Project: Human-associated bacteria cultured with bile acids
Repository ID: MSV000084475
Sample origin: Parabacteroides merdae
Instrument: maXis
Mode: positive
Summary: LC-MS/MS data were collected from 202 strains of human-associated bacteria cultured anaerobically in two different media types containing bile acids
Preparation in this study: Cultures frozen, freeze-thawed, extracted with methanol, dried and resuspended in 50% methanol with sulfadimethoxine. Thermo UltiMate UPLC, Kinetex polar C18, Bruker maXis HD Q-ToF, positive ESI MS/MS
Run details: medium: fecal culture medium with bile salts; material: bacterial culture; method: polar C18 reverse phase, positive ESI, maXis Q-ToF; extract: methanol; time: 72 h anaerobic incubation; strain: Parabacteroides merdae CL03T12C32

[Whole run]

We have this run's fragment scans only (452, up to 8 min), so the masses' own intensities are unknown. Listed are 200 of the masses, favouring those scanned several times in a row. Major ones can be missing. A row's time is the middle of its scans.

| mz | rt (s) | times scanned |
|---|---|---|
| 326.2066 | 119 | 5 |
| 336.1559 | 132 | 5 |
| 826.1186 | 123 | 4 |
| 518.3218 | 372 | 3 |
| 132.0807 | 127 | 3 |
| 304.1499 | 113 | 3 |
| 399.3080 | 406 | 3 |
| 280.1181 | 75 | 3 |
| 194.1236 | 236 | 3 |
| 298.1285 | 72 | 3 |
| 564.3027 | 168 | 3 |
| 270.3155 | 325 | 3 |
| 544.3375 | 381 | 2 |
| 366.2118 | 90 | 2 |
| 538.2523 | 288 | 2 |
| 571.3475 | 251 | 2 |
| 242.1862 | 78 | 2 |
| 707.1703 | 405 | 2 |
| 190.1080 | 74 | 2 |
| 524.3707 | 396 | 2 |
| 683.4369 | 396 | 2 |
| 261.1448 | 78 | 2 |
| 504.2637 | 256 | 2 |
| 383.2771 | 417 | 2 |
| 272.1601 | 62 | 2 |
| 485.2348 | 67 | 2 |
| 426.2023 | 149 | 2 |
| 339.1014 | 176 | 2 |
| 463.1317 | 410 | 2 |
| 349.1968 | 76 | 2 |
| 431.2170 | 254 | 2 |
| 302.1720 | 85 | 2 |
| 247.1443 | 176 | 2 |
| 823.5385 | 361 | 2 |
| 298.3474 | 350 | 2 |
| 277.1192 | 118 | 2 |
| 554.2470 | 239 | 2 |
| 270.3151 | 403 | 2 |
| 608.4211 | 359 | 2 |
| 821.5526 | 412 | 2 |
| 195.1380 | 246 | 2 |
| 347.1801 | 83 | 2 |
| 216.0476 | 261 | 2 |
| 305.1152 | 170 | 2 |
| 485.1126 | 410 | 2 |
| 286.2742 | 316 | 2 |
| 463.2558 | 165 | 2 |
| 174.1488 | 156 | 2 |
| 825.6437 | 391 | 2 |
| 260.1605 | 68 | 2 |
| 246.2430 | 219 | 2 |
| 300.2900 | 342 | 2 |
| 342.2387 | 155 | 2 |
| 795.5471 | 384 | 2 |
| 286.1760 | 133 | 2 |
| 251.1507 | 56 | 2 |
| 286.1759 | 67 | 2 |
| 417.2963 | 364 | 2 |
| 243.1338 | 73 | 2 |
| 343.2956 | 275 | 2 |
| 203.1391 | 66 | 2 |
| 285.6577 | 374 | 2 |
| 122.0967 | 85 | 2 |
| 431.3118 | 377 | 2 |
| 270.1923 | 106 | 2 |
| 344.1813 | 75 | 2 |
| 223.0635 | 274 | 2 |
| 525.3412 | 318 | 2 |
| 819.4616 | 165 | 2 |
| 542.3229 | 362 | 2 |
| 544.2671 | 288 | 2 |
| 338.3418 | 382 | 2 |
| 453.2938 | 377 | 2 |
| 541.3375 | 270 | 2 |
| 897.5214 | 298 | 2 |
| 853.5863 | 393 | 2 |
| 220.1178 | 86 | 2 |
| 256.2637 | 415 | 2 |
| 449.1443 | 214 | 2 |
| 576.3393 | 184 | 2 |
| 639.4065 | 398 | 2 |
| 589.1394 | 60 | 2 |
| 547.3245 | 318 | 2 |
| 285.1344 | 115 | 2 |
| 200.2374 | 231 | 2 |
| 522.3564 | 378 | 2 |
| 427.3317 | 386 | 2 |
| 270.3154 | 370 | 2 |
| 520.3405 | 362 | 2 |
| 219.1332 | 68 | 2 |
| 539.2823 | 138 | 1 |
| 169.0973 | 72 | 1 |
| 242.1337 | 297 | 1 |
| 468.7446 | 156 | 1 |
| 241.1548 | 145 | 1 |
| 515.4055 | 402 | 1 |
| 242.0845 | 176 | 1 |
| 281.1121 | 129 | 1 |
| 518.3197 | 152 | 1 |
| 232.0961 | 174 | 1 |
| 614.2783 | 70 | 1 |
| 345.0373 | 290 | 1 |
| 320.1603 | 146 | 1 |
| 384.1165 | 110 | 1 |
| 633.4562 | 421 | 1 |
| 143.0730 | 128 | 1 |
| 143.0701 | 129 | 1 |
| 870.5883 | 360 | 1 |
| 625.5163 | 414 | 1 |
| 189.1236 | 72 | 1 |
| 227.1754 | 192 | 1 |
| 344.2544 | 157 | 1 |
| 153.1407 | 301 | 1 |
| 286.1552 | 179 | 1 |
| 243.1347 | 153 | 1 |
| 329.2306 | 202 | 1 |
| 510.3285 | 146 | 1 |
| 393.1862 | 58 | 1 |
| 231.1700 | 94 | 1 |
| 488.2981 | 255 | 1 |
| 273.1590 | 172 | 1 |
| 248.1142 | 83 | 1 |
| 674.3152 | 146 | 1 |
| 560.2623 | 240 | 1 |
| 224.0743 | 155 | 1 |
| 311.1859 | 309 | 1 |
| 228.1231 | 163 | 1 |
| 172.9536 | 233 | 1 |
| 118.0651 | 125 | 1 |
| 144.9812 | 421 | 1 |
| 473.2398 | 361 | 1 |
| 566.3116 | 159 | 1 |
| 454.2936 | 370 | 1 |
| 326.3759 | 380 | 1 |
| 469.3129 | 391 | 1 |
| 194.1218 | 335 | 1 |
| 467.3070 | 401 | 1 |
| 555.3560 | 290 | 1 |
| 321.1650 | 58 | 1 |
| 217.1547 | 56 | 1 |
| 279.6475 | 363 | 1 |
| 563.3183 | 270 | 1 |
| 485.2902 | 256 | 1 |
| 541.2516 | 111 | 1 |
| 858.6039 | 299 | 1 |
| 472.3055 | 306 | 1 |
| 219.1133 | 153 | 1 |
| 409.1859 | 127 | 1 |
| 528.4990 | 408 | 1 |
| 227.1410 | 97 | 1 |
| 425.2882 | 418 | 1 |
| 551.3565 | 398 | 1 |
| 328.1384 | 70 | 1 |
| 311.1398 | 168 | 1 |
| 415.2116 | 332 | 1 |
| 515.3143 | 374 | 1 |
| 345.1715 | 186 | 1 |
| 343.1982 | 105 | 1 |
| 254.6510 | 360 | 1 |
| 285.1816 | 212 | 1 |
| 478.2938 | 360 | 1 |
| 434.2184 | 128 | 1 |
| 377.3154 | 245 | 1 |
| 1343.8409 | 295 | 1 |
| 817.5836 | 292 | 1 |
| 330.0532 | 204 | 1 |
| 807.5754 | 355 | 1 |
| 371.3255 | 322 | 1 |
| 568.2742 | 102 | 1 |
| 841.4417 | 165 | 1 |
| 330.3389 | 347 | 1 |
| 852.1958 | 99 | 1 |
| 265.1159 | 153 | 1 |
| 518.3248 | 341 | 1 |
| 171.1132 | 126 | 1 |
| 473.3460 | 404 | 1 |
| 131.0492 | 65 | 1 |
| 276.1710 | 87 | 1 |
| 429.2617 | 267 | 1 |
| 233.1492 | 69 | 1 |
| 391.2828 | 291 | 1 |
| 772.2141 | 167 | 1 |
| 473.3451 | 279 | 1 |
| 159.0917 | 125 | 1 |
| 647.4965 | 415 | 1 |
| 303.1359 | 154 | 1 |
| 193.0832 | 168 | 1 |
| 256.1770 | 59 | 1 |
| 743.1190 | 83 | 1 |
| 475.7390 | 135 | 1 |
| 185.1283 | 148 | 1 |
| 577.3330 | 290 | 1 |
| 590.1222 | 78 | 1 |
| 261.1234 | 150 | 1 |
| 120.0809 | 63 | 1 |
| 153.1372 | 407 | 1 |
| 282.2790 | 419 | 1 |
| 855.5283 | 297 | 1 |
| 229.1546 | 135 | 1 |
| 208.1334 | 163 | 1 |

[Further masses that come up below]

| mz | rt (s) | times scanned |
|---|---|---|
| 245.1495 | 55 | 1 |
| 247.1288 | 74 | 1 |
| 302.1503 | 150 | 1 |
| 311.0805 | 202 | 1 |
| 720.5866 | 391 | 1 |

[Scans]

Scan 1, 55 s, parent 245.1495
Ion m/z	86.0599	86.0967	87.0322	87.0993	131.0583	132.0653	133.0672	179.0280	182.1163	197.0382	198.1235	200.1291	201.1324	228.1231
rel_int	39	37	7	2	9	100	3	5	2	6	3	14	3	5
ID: Tentatively CC(C)CC(N)C(=O)N1CC(O)CC1C(=O)O or a related isomer (C11H20N2O4, [M+H]+). Estimated probability 0.67. Likely class: Carboxylic acids and derivatives.
Peak assignments: 86.0599 C4H8NO+ | 86.0967 C5H12N+ | 132.0653 C5H10NO3+ | 200.1291 C10H18NO3+ (loss of CH3NO) | 228.1231 C11H18NO4+ (loss of NH3)

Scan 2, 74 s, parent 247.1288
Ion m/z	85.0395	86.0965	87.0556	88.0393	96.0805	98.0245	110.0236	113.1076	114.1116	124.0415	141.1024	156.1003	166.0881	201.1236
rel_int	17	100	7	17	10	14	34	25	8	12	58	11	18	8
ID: Tentatively aspartylleucine, CC(C)CC(NC(=O)C(N)CC(=O)O)C(=O)O or a related isomer (C10H18N2O5, [M+H]+). Estimated probability 0.60. Likely class: Carboxylic acids and derivatives.
Peak assignments: 85.0395 C3H5N2O+ | 86.0965 C5H12N+ | 87.0556 C3H7N2O+ | 88.0393 C3H6NO2+ | 96.0805 C6H10N+ | 98.0245 C4H4NO2+ | 110.0236 C5H4NO2+ | 113.1076 C6H13N2+ | 141.1024 C7H13N2O+ | 201.1236 C9H17N2O3+ (loss of CH2O2)

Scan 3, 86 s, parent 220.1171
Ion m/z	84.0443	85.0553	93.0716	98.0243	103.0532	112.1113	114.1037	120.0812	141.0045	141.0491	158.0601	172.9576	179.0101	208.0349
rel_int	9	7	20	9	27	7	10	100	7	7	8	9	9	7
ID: [M+H]+ of C9H17NO5, probably pantothenic acid, CC(C)(CO)C(O)C(=O)NCCC(=O)O. This scan alone may not settle the call. Estimated probability 0.82.
Peak assignments: 84.0443 C4H6NO+ | 98.0243 C4H4NO2+ | 103.0532 C8H7+ | 112.1113 C7H14N+ | 120.0812 C8H10N+
Possible structures for C9H17NO5 [M+H]+ (probability): pantothenic acid, CC(C)(CO)C(O)C(=O)NCCC(=O)O: 0.82 | something else: 0.18

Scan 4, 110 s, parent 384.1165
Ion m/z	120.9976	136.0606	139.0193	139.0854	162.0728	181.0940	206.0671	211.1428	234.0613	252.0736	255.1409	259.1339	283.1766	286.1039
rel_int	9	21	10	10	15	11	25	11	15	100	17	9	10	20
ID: Tentatively S-N6-succinyladenosine, O=C(O)CC(Nc1ncnc2c1ncn2C1OC(CO)C(O)C1O)C(=O)O or a related isomer (C14H17N5O8, [M+H]+). Estimated probability 0.58.
Peak assignments: 136.0606 C4H10NO4+ | 181.0940 C4H13N4O4+ | 252.0736 C9H10N5O4+ | 286.1039 C11H16N3O6+ (loss of C3H2N2O2)
Possible structures for C14H17N5O8 [M+H]+ (probability): S-N6-succinyladenosine, O=C(O)CC(Nc1ncnc2c1ncn2C1OC(CO)C(O)C1O)C(=O)O: 0.45 | something else: 0.55

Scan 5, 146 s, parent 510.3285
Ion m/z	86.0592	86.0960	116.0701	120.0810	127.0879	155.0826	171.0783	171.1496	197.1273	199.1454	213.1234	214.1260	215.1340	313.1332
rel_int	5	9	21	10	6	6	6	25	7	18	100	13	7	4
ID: Likely CC(C)C(N)C(=O)NC(C(=O)NC(C(=O)N1CCCC1C(=O)N1CCCC1C(=O)O)C(C)C)C(C)C or a close isomer (C25H43N5O6, [M+H]+). Estimated probability 0.73. Likely class: Polypeptides.
Peak assignments: 86.0592 C4H8NO+ | 86.0960 C5H12N+ | 116.0701 C5H10NO2+ | 120.0810 C8H10N+ | 171.1496 C9H19N2O+ | 213.1234 C10H17N2O3+

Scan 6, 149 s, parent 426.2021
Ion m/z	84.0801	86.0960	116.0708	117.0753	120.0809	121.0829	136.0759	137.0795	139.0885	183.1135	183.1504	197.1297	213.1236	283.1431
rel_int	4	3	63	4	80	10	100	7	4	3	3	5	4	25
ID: Likely Phe-Tyr-Pro, NC(Cc1ccccc1)C(=O)NC(Cc1ccc(O)cc1)C(=O)N1CCCC1C(=O)O or a close isomer (C23H27N3O5, [M+H]+). Estimated probability 0.73. Likely class: Carboxylic acids and derivatives.
Peak assignments: 116.0708 C5H10NO2+ | 120.0809 C8H10N+ | 136.0759 C8H10NO+ | 283.1431 C17H19N2O2+

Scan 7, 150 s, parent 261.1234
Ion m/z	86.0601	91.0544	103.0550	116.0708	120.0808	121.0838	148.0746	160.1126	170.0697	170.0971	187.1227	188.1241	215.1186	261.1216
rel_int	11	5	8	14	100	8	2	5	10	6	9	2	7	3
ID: [M+H]+ of C14H16N2O3; best candidate, uncertain: cyclo(Phe-4-Hyp), O=C1C(Cc2ccccc2)N=C(O)C2CC(O)CN12. Estimated probability 0.68. Likely class: Carboxylic acids and derivatives.
Peak assignments: 86.0601 C4H8NO+ | 91.0544 C7H7+ | 103.0550 C8H7+ | 116.0708 C5H10NO2+ | 120.0808 C8H10N+ | 160.1126 C11H14N+ | 170.0971 C12H12N+ (loss of C2H5NO3) | 187.1227 C12H15N2+ (loss of C2H2O3) | 215.1186 C13H15N2O+ (loss of CH2O2) | 261.1216 precursor
Possible structures for C14H16N2O3 [M+H]+ (probability): cyclo(Phe-4-Hyp), O=C1C(Cc2ccccc2)N=C(O)C2CC(O)CN12: 0.68 | cyclo(-L-Phe-D-6-Hyp), O=C1C(Cc2ccccc2)N=C(O)C2(O)CCCN12: 0.10 | something else: 0.22

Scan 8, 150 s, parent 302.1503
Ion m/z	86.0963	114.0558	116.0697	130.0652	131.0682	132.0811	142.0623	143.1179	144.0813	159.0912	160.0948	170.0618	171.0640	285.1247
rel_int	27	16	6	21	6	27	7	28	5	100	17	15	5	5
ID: Likely trp-pro, NC(Cc1c[nH]c2ccccc12)C(=O)N1CCCC1C(=O)O or a close isomer (C16H19N3O3, [M+H]+). Estimated probability 0.77. Likely class: Carboxylic acids and derivatives.
Peak assignments: 86.0963 C5H12N+ | 114.0558 C5H8NO2+ | 116.0697 C5H10NO2+ | 130.0652 C9H8N+ | 132.0811 C9H10N+ | 143.1179 C7H15N2O+ | 144.0813 C10H10N+ | 159.0912 C10H11N2+ | 285.1247 C16H17N2O3+ (loss of NH3)

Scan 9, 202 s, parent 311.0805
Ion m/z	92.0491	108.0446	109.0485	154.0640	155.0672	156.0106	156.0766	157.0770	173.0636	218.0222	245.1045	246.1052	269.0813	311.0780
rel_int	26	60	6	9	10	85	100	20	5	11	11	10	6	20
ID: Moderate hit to Sulfadimethoxine, COc1cc(NS(=O)(=O)c2ccc(N)cc2)nc(OC)n1; C12H14N4O4S as [M+H]+. The formula is firmer than the structure. The isomer Sulfadoxine (COc1ncnc(NS(=O)(=O)c2ccc(N)cc2)c1OC) fits about as well. Belongs to Benzenoids > Benzene and substituted derivatives.
Peak assignments: 92.0491 C6H6N+ | 108.0446 C6H6NO+ | 156.0106 C6H6NO2S+ | 156.0766 C6H10N3O2+ | 173.0636 C8H13O2S+ | 218.0222 C6H8N3O4S+ (loss of C6H7N) | 245.1045 C12H13N4O2+ (loss of H2O2S) | 311.0780 precursor

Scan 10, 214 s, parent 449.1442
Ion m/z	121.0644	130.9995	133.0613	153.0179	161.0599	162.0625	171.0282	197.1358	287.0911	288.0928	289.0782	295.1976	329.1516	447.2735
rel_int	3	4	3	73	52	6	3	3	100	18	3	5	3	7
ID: Likely Isosakuranin, COc1ccc(C2CC(=O)c3c(O)cc(OC4OC(CO)C(O)C(O)C4O)cc3O2)cc1 or a close isomer (C22H24O10, [M+H]+). Estimated probability 0.85. Likely class: Flavonoids.
Peak assignments: 153.0179 C7H5O4+ | 161.0599 C10H9O2+ | 287.0911 C16H15O5+
Possible structures for C22H24O10 [M+H]+ (probability): Isosakuranin, COc1ccc(C2CC(=O)c3c(O)cc(OC4OC(CO)C(O)C(O)C4O)cc3O2)cc1: 0.10 | something else: 0.90

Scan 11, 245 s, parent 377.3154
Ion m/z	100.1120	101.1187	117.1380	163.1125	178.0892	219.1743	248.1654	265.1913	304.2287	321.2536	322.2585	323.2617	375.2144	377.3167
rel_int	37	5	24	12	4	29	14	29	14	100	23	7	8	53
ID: [M+H]+ of C23H40N2O2, probably CC(C)(C)c1cc(CCC(=O)NCCCCCCN)cc(C(C)(C)C)c1O. Estimated probability 0.76. Likely class: Benzene and substituted derivatives.
Peak assignments: 100.1120 C6H14N+ from *CCCCCCN | 117.1380 C6H17N2+ from *NCCCCCCN | 163.1125 C11H15O+ | 219.1743 C15H23O+ from *Cc1cc(C(C)(C)C)c(O)c(C(C)(C)C)c1 | 248.1654 C15H22NO2+ | 265.1913 C15H25N2O2+ | 304.2287 C19H30NO2+ from *CCNC(=O)CCc1cc(C(C)(C)C)c(O)c(C(C)(C)C)c1 | 321.2536 C19H33N2O2+ from *c1cc(CCC(=O)NCCCCCCN)cc(C(C)(C)C)c1O | 377.3167 precursor
Possible structures for C23H40N2O2 [M+H]+ (probability): CC(C)(C)c1cc(CCC(=O)NCCCCCCN)cc(C(C)(C)C)c1O: 0.76 | something else: 0.24

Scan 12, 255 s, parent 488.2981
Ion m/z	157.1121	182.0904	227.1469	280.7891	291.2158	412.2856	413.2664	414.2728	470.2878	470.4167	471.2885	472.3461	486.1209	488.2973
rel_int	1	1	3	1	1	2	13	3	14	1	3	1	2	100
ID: Likely glycocholic acid, CC(CCC(=O)NCC(=O)O)C1CCC2C3C(O)CC4CC(O)CCC4(C)C3CC(O)C12C or a close isomer (C26H43NO6, [M+Na]+). Estimated probability 0.72. Likely class: Steroids and steroid derivatives.
Peak assignments: 291.2158 C15H31O5+ | 412.2856 C26H38NO3+ | 413.2664 C24H38NaO4+ (loss of C2H5NO2) | 414.2728 C24H39NaO4+• | 470.2878 C26H41NNaO5+ (loss of H2O) | 488.2973 precursor
Possible structures for C26H43NO6 [M+Na]+ (probability): glycocholic acid, CC(CCC(=O)NCC(=O)O)C1CCC2C3C(O)CC4CC(O)CCC4(C)C3CC(O)C12C: 0.10 | CC(CCC(=O)NCC(=O)O)C1CCC2C3CC(O)C4CC(O)CCC4(C)C3CC(O)C12C: 0.05 | CC(CCC(=O)O)C1CCC2C3C(O)CC4CC(OC(=O)CN)CCC4(C)C3CC(O)C12C: 0.03 | glycohyocholic acid, CC(CCC(=O)NCC(=O)O)C1CCC2C3C(O)C(O)C4CC(O)CCC4(C)C3CCC12C: 0.03 | something else: 0.79

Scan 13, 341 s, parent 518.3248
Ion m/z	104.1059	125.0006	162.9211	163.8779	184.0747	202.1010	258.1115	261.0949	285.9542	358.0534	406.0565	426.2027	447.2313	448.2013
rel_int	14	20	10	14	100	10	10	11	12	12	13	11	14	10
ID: LPC 18:3, C26H48NO7P, [M+H]+; lysophosphatidylcholine by its class-specific fragments.
Peak assignments: 125.0006 C2H6O4P+ | 184.0747 C12H10NO+

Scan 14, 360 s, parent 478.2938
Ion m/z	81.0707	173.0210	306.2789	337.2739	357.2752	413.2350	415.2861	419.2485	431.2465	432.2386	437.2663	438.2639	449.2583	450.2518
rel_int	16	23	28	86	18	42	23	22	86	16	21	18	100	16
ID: lysophosphatidylethanolamine; LPE 18:2; C23H44NO7P; [M+H]+. The chain is known only by its carbons and double bonds.
Peak assignments: 81.0707 C6H9+ | 173.0210 C3H10O6P+ | 306.2789 C20H36NO+ | 337.2739 C21H37O3+ | 437.2663 C21H42O7P+ (loss of C2H3N) | 438.2639 C20H41NO7P+ (loss of C3H4)

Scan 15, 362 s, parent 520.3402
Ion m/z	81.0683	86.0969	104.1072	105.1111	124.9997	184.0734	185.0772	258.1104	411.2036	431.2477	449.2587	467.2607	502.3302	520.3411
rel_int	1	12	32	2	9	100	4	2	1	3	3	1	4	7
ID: LPC 18:2, C26H50NO7P, [M+H]+; lysophosphatidylcholine by its class-specific fragments.
Peak assignments: 86.0969 C5H12N+ | 104.1072 C5H14NO+ | 124.9997 C2H6O4P+ | 184.0734 C5H15NO4P+ | 520.3411 precursor

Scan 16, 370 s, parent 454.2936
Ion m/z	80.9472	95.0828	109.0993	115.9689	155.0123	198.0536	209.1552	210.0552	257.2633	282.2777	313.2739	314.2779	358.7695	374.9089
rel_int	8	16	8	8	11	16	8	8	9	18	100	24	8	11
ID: lysophosphatidylethanolamine; LPE 16:0; C21H44NO7P; [M+H]+.
Peak assignments: 198.0536 C5H13NO5P+ | 282.2777 C18H36NO+ | 313.2739 C19H37O3+

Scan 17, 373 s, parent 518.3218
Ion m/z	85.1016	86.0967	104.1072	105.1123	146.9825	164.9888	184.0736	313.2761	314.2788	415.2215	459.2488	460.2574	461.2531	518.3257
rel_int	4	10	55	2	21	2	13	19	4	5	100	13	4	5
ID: Level 3: C24H50NO7P | [M+Na]+ | LPC 16:0 or isomer. Belongs to lysophosphatidylcholine.
Peak assignments: 85.1016 C6H13+ | 86.0967 C5H12N+ | 104.1072 C5H14NO+ | 146.9825 C2H5NaO4P+ | 313.2761 C22H35N+• | 415.2215 C19H37NaO6P+ | 459.2488 C21H41NaO7P+ (loss of C3H9N) | 518.3257 precursor

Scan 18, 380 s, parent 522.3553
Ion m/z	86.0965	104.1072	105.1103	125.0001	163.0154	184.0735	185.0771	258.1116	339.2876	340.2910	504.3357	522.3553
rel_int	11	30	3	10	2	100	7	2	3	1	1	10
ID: Lipid: LPC 18:1 (C26H52NO7P, [M+H]+).
Peak assignments: 86.0965 C5H12N+ | 104.1072 C5H14NO+ | 125.0001 C2H6O4P+ | 184.0735 C5H15NO4P+ | 522.3553 precursor

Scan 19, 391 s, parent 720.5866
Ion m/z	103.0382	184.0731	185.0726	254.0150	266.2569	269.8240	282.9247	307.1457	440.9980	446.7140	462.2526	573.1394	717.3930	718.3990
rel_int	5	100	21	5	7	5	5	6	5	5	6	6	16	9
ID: Lipid: PC O-32:0 (C40H82NO7P, [M+H]+).
Peak assignments: 103.0382 C4H7O3+ | 184.0731 C5H15NO4P+ | 307.1457 C17H24O3P+

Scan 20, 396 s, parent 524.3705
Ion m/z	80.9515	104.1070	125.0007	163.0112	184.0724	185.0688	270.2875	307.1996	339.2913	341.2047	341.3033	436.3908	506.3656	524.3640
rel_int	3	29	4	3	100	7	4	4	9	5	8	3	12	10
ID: Level 3: LPC 18:0 | C26H54NO7P | [M+H]+.
Peak assignments: 104.1070 C5H14NO+ | 184.0724 C5H15NO4P+ | 341.3033 C21H41O3+

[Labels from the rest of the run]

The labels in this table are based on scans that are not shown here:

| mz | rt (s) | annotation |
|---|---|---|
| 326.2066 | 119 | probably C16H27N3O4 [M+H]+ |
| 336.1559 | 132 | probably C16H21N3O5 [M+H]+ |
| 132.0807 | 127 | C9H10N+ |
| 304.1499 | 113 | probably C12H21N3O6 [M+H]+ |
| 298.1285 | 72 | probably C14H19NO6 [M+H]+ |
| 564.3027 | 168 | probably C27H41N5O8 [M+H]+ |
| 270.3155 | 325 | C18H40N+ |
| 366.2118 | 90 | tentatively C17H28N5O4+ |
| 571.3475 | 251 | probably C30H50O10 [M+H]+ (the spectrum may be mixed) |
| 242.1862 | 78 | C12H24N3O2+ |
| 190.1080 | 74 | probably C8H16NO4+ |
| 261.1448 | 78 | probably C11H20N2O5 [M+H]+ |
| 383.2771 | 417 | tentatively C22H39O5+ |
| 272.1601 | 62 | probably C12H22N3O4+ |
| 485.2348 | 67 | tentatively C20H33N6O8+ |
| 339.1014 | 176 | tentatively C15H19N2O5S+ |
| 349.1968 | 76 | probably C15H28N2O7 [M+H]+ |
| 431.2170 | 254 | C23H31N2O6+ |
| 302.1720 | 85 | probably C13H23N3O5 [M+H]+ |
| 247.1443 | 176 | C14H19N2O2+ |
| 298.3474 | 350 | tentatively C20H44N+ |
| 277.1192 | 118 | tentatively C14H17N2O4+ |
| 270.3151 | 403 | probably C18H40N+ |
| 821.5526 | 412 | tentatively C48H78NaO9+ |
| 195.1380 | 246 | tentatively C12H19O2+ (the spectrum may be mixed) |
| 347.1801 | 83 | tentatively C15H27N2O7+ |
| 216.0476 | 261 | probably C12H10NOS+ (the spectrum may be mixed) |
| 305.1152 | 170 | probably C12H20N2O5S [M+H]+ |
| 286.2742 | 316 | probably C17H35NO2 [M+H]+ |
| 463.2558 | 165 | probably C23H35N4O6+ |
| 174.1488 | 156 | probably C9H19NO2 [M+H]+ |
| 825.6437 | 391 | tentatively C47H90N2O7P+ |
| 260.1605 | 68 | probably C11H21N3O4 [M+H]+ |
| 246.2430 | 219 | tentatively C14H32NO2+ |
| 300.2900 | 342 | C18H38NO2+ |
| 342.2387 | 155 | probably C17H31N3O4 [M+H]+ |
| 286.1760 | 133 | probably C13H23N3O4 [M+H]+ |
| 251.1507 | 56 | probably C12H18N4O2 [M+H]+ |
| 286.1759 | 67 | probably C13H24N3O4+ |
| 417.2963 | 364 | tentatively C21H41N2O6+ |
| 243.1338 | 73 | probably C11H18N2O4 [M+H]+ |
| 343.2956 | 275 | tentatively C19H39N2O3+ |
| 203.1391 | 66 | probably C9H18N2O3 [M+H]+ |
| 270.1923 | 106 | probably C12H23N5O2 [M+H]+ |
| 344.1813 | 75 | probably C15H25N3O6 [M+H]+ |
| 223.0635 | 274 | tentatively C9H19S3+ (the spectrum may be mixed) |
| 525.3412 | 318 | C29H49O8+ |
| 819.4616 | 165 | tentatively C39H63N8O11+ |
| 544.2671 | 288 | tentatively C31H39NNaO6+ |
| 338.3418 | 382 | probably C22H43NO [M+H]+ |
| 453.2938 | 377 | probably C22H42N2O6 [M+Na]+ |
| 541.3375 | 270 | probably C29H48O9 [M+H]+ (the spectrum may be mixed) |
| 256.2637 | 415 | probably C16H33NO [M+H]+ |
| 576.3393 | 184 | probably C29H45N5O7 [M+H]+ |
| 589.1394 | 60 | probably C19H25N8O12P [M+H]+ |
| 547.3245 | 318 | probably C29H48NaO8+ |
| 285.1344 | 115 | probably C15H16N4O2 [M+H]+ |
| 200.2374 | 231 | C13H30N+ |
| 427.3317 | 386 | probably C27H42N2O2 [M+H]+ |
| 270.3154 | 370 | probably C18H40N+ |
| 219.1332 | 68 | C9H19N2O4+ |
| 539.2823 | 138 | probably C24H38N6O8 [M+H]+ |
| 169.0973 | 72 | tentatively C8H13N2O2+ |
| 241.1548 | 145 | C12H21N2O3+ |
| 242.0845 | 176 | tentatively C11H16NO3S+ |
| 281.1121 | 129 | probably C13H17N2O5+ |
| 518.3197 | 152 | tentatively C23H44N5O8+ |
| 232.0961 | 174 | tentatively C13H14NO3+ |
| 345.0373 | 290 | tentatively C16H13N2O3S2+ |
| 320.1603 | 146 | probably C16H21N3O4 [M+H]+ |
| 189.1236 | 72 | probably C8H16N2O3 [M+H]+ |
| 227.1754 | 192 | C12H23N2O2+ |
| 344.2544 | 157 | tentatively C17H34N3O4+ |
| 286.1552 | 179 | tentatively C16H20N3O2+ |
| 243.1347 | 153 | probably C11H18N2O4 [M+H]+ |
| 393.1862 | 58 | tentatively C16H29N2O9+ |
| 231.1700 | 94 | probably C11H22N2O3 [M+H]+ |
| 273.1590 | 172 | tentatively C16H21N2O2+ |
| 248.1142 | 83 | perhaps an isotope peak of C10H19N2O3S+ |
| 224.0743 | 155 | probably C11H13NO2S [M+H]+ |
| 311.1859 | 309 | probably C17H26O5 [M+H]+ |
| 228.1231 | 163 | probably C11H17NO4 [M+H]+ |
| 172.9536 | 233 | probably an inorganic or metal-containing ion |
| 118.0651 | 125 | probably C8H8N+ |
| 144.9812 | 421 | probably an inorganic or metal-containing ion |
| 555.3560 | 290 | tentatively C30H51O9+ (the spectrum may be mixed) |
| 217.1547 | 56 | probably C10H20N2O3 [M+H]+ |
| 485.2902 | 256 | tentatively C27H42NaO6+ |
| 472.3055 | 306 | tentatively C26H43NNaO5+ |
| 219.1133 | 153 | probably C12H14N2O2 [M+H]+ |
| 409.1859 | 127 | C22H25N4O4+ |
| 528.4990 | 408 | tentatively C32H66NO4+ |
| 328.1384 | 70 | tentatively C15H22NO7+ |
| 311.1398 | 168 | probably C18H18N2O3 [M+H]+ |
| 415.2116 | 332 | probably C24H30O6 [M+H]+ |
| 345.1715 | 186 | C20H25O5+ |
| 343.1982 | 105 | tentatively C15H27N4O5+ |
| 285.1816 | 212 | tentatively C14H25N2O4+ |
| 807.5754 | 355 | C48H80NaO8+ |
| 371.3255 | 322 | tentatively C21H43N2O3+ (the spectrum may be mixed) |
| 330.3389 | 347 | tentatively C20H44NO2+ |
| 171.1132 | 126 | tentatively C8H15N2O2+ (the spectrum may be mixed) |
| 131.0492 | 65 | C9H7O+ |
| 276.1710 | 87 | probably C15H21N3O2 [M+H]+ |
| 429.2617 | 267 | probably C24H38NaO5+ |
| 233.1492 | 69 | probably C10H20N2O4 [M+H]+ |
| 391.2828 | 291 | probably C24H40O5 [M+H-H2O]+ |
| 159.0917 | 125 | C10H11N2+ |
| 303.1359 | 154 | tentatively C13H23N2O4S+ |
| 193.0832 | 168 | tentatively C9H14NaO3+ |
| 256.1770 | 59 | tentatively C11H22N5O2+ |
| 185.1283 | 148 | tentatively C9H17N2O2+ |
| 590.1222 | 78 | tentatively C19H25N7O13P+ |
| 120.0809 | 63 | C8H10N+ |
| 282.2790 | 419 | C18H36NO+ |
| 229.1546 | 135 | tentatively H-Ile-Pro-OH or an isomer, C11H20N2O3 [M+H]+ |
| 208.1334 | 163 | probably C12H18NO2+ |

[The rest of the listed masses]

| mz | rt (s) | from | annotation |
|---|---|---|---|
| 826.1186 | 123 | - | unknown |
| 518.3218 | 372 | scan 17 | tentatively LPC 16:0 or an isomer, C24H50NO7P [M+Na]+ |
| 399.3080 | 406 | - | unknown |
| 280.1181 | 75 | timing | probably [M+H-H2O]+ of the molecule that gives 298.1285 (C14H19NO6) |
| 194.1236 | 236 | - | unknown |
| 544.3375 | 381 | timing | probably [M+Na]+ of the molecule that gives 522.3564 (LPC 18:1) |
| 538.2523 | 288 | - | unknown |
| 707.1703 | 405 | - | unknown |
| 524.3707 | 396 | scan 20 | LPC 18:0, C26H54NO7P [M+H]+ |
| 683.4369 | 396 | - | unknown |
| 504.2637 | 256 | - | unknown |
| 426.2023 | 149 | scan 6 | likely Phe-Tyr-Pro or an isomer, C23H27N3O5 [M+H]+ |
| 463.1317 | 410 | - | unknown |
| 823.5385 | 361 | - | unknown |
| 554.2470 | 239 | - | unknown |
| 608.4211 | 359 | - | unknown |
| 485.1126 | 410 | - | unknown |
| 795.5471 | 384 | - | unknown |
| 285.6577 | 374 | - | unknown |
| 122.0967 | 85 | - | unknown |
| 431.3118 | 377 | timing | probably [M+H]+ of the molecule that gives 453.2938 (C22H42N2O6) |
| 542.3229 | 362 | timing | probably [M+Na]+ of the molecule that gives 520.3405 (LPC 18:2) |
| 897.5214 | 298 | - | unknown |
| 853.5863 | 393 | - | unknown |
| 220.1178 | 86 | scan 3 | likely pantothenic acid, C9H17NO5 [M+H]+ |
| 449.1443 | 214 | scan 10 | likely Isosakuranin or an isomer, C22H24O10 [M+H]+ |
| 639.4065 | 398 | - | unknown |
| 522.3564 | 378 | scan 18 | LPC 18:1, C26H52NO7P [M+H]+ |
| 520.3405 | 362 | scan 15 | LPC 18:2, C26H50NO7P [M+H]+ |
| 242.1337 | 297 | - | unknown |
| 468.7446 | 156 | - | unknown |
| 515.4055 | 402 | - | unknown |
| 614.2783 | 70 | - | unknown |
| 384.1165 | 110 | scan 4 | tentatively S-N6-succinyladenosine or an isomer, C14H17N5O8 [M+H]+ |
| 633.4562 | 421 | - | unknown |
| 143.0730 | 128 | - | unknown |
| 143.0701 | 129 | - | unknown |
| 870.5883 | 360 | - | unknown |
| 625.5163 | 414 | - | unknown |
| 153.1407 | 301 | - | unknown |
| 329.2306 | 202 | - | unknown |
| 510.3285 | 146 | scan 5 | likely CC(C)C(N)C(=O)NC(C(=O)NC(C(=O)N1CCCC1C(=O)N1CCCC1C(=O)O)C(C)C)C(C)C or an isomer, C25H43N5O6 [M+H]+ |
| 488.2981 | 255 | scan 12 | likely glycocholic acid or an isomer, C26H43NO6 [M+Na]+ |
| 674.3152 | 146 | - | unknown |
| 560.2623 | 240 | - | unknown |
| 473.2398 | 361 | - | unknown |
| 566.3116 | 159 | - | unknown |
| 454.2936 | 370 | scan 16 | LPE 16:0, C21H44NO7P [M+H]+ |
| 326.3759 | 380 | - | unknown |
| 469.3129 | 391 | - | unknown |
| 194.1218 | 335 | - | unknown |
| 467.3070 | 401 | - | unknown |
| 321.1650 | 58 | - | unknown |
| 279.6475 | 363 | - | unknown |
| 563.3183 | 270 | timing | probably [M+Na]+ of the molecule that gives 541.3375 (C29H48O9) |
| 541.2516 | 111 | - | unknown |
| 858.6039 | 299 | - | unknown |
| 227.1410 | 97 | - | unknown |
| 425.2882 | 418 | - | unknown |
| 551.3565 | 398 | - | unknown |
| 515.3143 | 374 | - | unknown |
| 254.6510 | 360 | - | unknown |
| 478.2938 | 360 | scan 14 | LPE 18:2, C23H44NO7P [M+H]+ |
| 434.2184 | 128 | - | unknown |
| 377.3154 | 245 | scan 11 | likely CC(C)(C)c1cc(CCC(=O)NCCCCCCN)cc(C(C)(C)C)c1O, C23H40N2O2 [M+H]+, usually a lab contaminant |
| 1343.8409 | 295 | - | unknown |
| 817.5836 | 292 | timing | probably [2M+H]+ of the molecule that gives 391.2828 (C24H40O5) |
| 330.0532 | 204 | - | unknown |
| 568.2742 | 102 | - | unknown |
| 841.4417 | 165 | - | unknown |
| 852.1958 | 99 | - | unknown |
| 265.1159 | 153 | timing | probably [M+Na]+ of the molecule that gives 243.1347 (C11H18N2O4) |
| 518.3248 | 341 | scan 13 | LPC 18:3, C26H48NO7P [M+H]+ |
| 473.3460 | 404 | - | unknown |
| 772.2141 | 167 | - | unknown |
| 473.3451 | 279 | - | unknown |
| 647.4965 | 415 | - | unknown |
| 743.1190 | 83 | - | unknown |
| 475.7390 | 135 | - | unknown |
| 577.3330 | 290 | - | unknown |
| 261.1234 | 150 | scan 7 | tentatively cyclo(Phe-4-Hyp), C14H16N2O3 [M+H]+ |
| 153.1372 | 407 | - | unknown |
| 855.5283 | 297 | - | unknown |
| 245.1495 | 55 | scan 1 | tentatively CC(C)CC(N)C(=O)N1CC(O)CC1C(=O)O or an isomer, C11H20N2O4 [M+H]+ |
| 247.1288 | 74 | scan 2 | tentatively aspartylleucine or an isomer, C10H18N2O5 [M+H]+ |
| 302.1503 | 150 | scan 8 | likely trp-pro or an isomer, C16H19N3O3 [M+H]+ |
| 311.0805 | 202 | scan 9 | tentatively Sulfadimethoxine or an isomer, C12H14N4O4S [M+H]+, often an added standard |
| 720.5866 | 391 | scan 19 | PC O-32:0, C40H82NO7P [M+H]+ |

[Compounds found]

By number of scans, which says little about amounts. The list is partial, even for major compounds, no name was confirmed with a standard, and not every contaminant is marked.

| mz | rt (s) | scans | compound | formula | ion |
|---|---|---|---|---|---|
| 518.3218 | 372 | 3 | tentatively LPC 16:0 or an isomer | C24H50NO7P | [M+Na]+ |
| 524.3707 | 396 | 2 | LPC 18:0 | C26H54NO7P | [M+H]+ |
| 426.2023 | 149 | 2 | likely Phe-Tyr-Pro or an isomer | C23H27N3O5 | [M+H]+ |
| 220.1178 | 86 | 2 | likely pantothenic acid | C9H17NO5 | [M+H]+ |
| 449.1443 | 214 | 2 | likely Isosakuranin or an isomer | C22H24O10 | [M+H]+ |
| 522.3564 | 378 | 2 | LPC 18:1 | C26H52NO7P | [M+H]+ |
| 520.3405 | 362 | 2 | LPC 18:2 | C26H50NO7P | [M+H]+ |
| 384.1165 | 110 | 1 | tentatively S-N6-succinyladenosine or an isomer | C14H17N5O8 | [M+H]+ |
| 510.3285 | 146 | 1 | likely CC(C)C(N)C(=O)NC(C(=O)NC(C(=O)N1CCCC1C(=O)N1CCCC1C(=O)O)C(C)C)C(C)C or an isomer | C25H43N5O6 | [M+H]+ |
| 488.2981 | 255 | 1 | likely glycocholic acid or an isomer | C26H43NO6 | [M+Na]+ |
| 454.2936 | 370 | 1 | LPE 16:0 | C21H44NO7P | [M+H]+ |
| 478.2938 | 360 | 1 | LPE 18:2 | C23H44NO7P | [M+H]+ |
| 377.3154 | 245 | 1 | likely CC(C)(C)c1cc(CCC(=O)NCCCCCCN)cc(C(C)(C)C)c1O, usually a lab contaminant | C23H40N2O2 | [M+H]+ |
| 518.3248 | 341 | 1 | LPC 18:3 | C26H48NO7P | [M+H]+ |
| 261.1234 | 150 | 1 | tentatively cyclo(Phe-4-Hyp) | C14H16N2O3 | [M+H]+ |
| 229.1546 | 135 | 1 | tentatively H-Ile-Pro-OH or an isomer | C11H20N2O3 | [M+H]+ |
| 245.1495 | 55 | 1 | tentatively CC(C)CC(N)C(=O)N1CC(O)CC1C(=O)O or an isomer | C11H20N2O4 | [M+H]+ |
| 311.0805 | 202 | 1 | tentatively Sulfadimethoxine or an isomer, often an added standard | C12H14N4O4S | [M+H]+ |
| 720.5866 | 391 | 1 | PC O-32:0 | C40H82NO7P | [M+H]+ |
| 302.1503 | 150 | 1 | likely trp-pro or an isomer | C16H19N3O3 | [M+H]+ |
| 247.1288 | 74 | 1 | tentatively aspartylleucine or an isomer | C10H18N2O5 | [M+H]+ |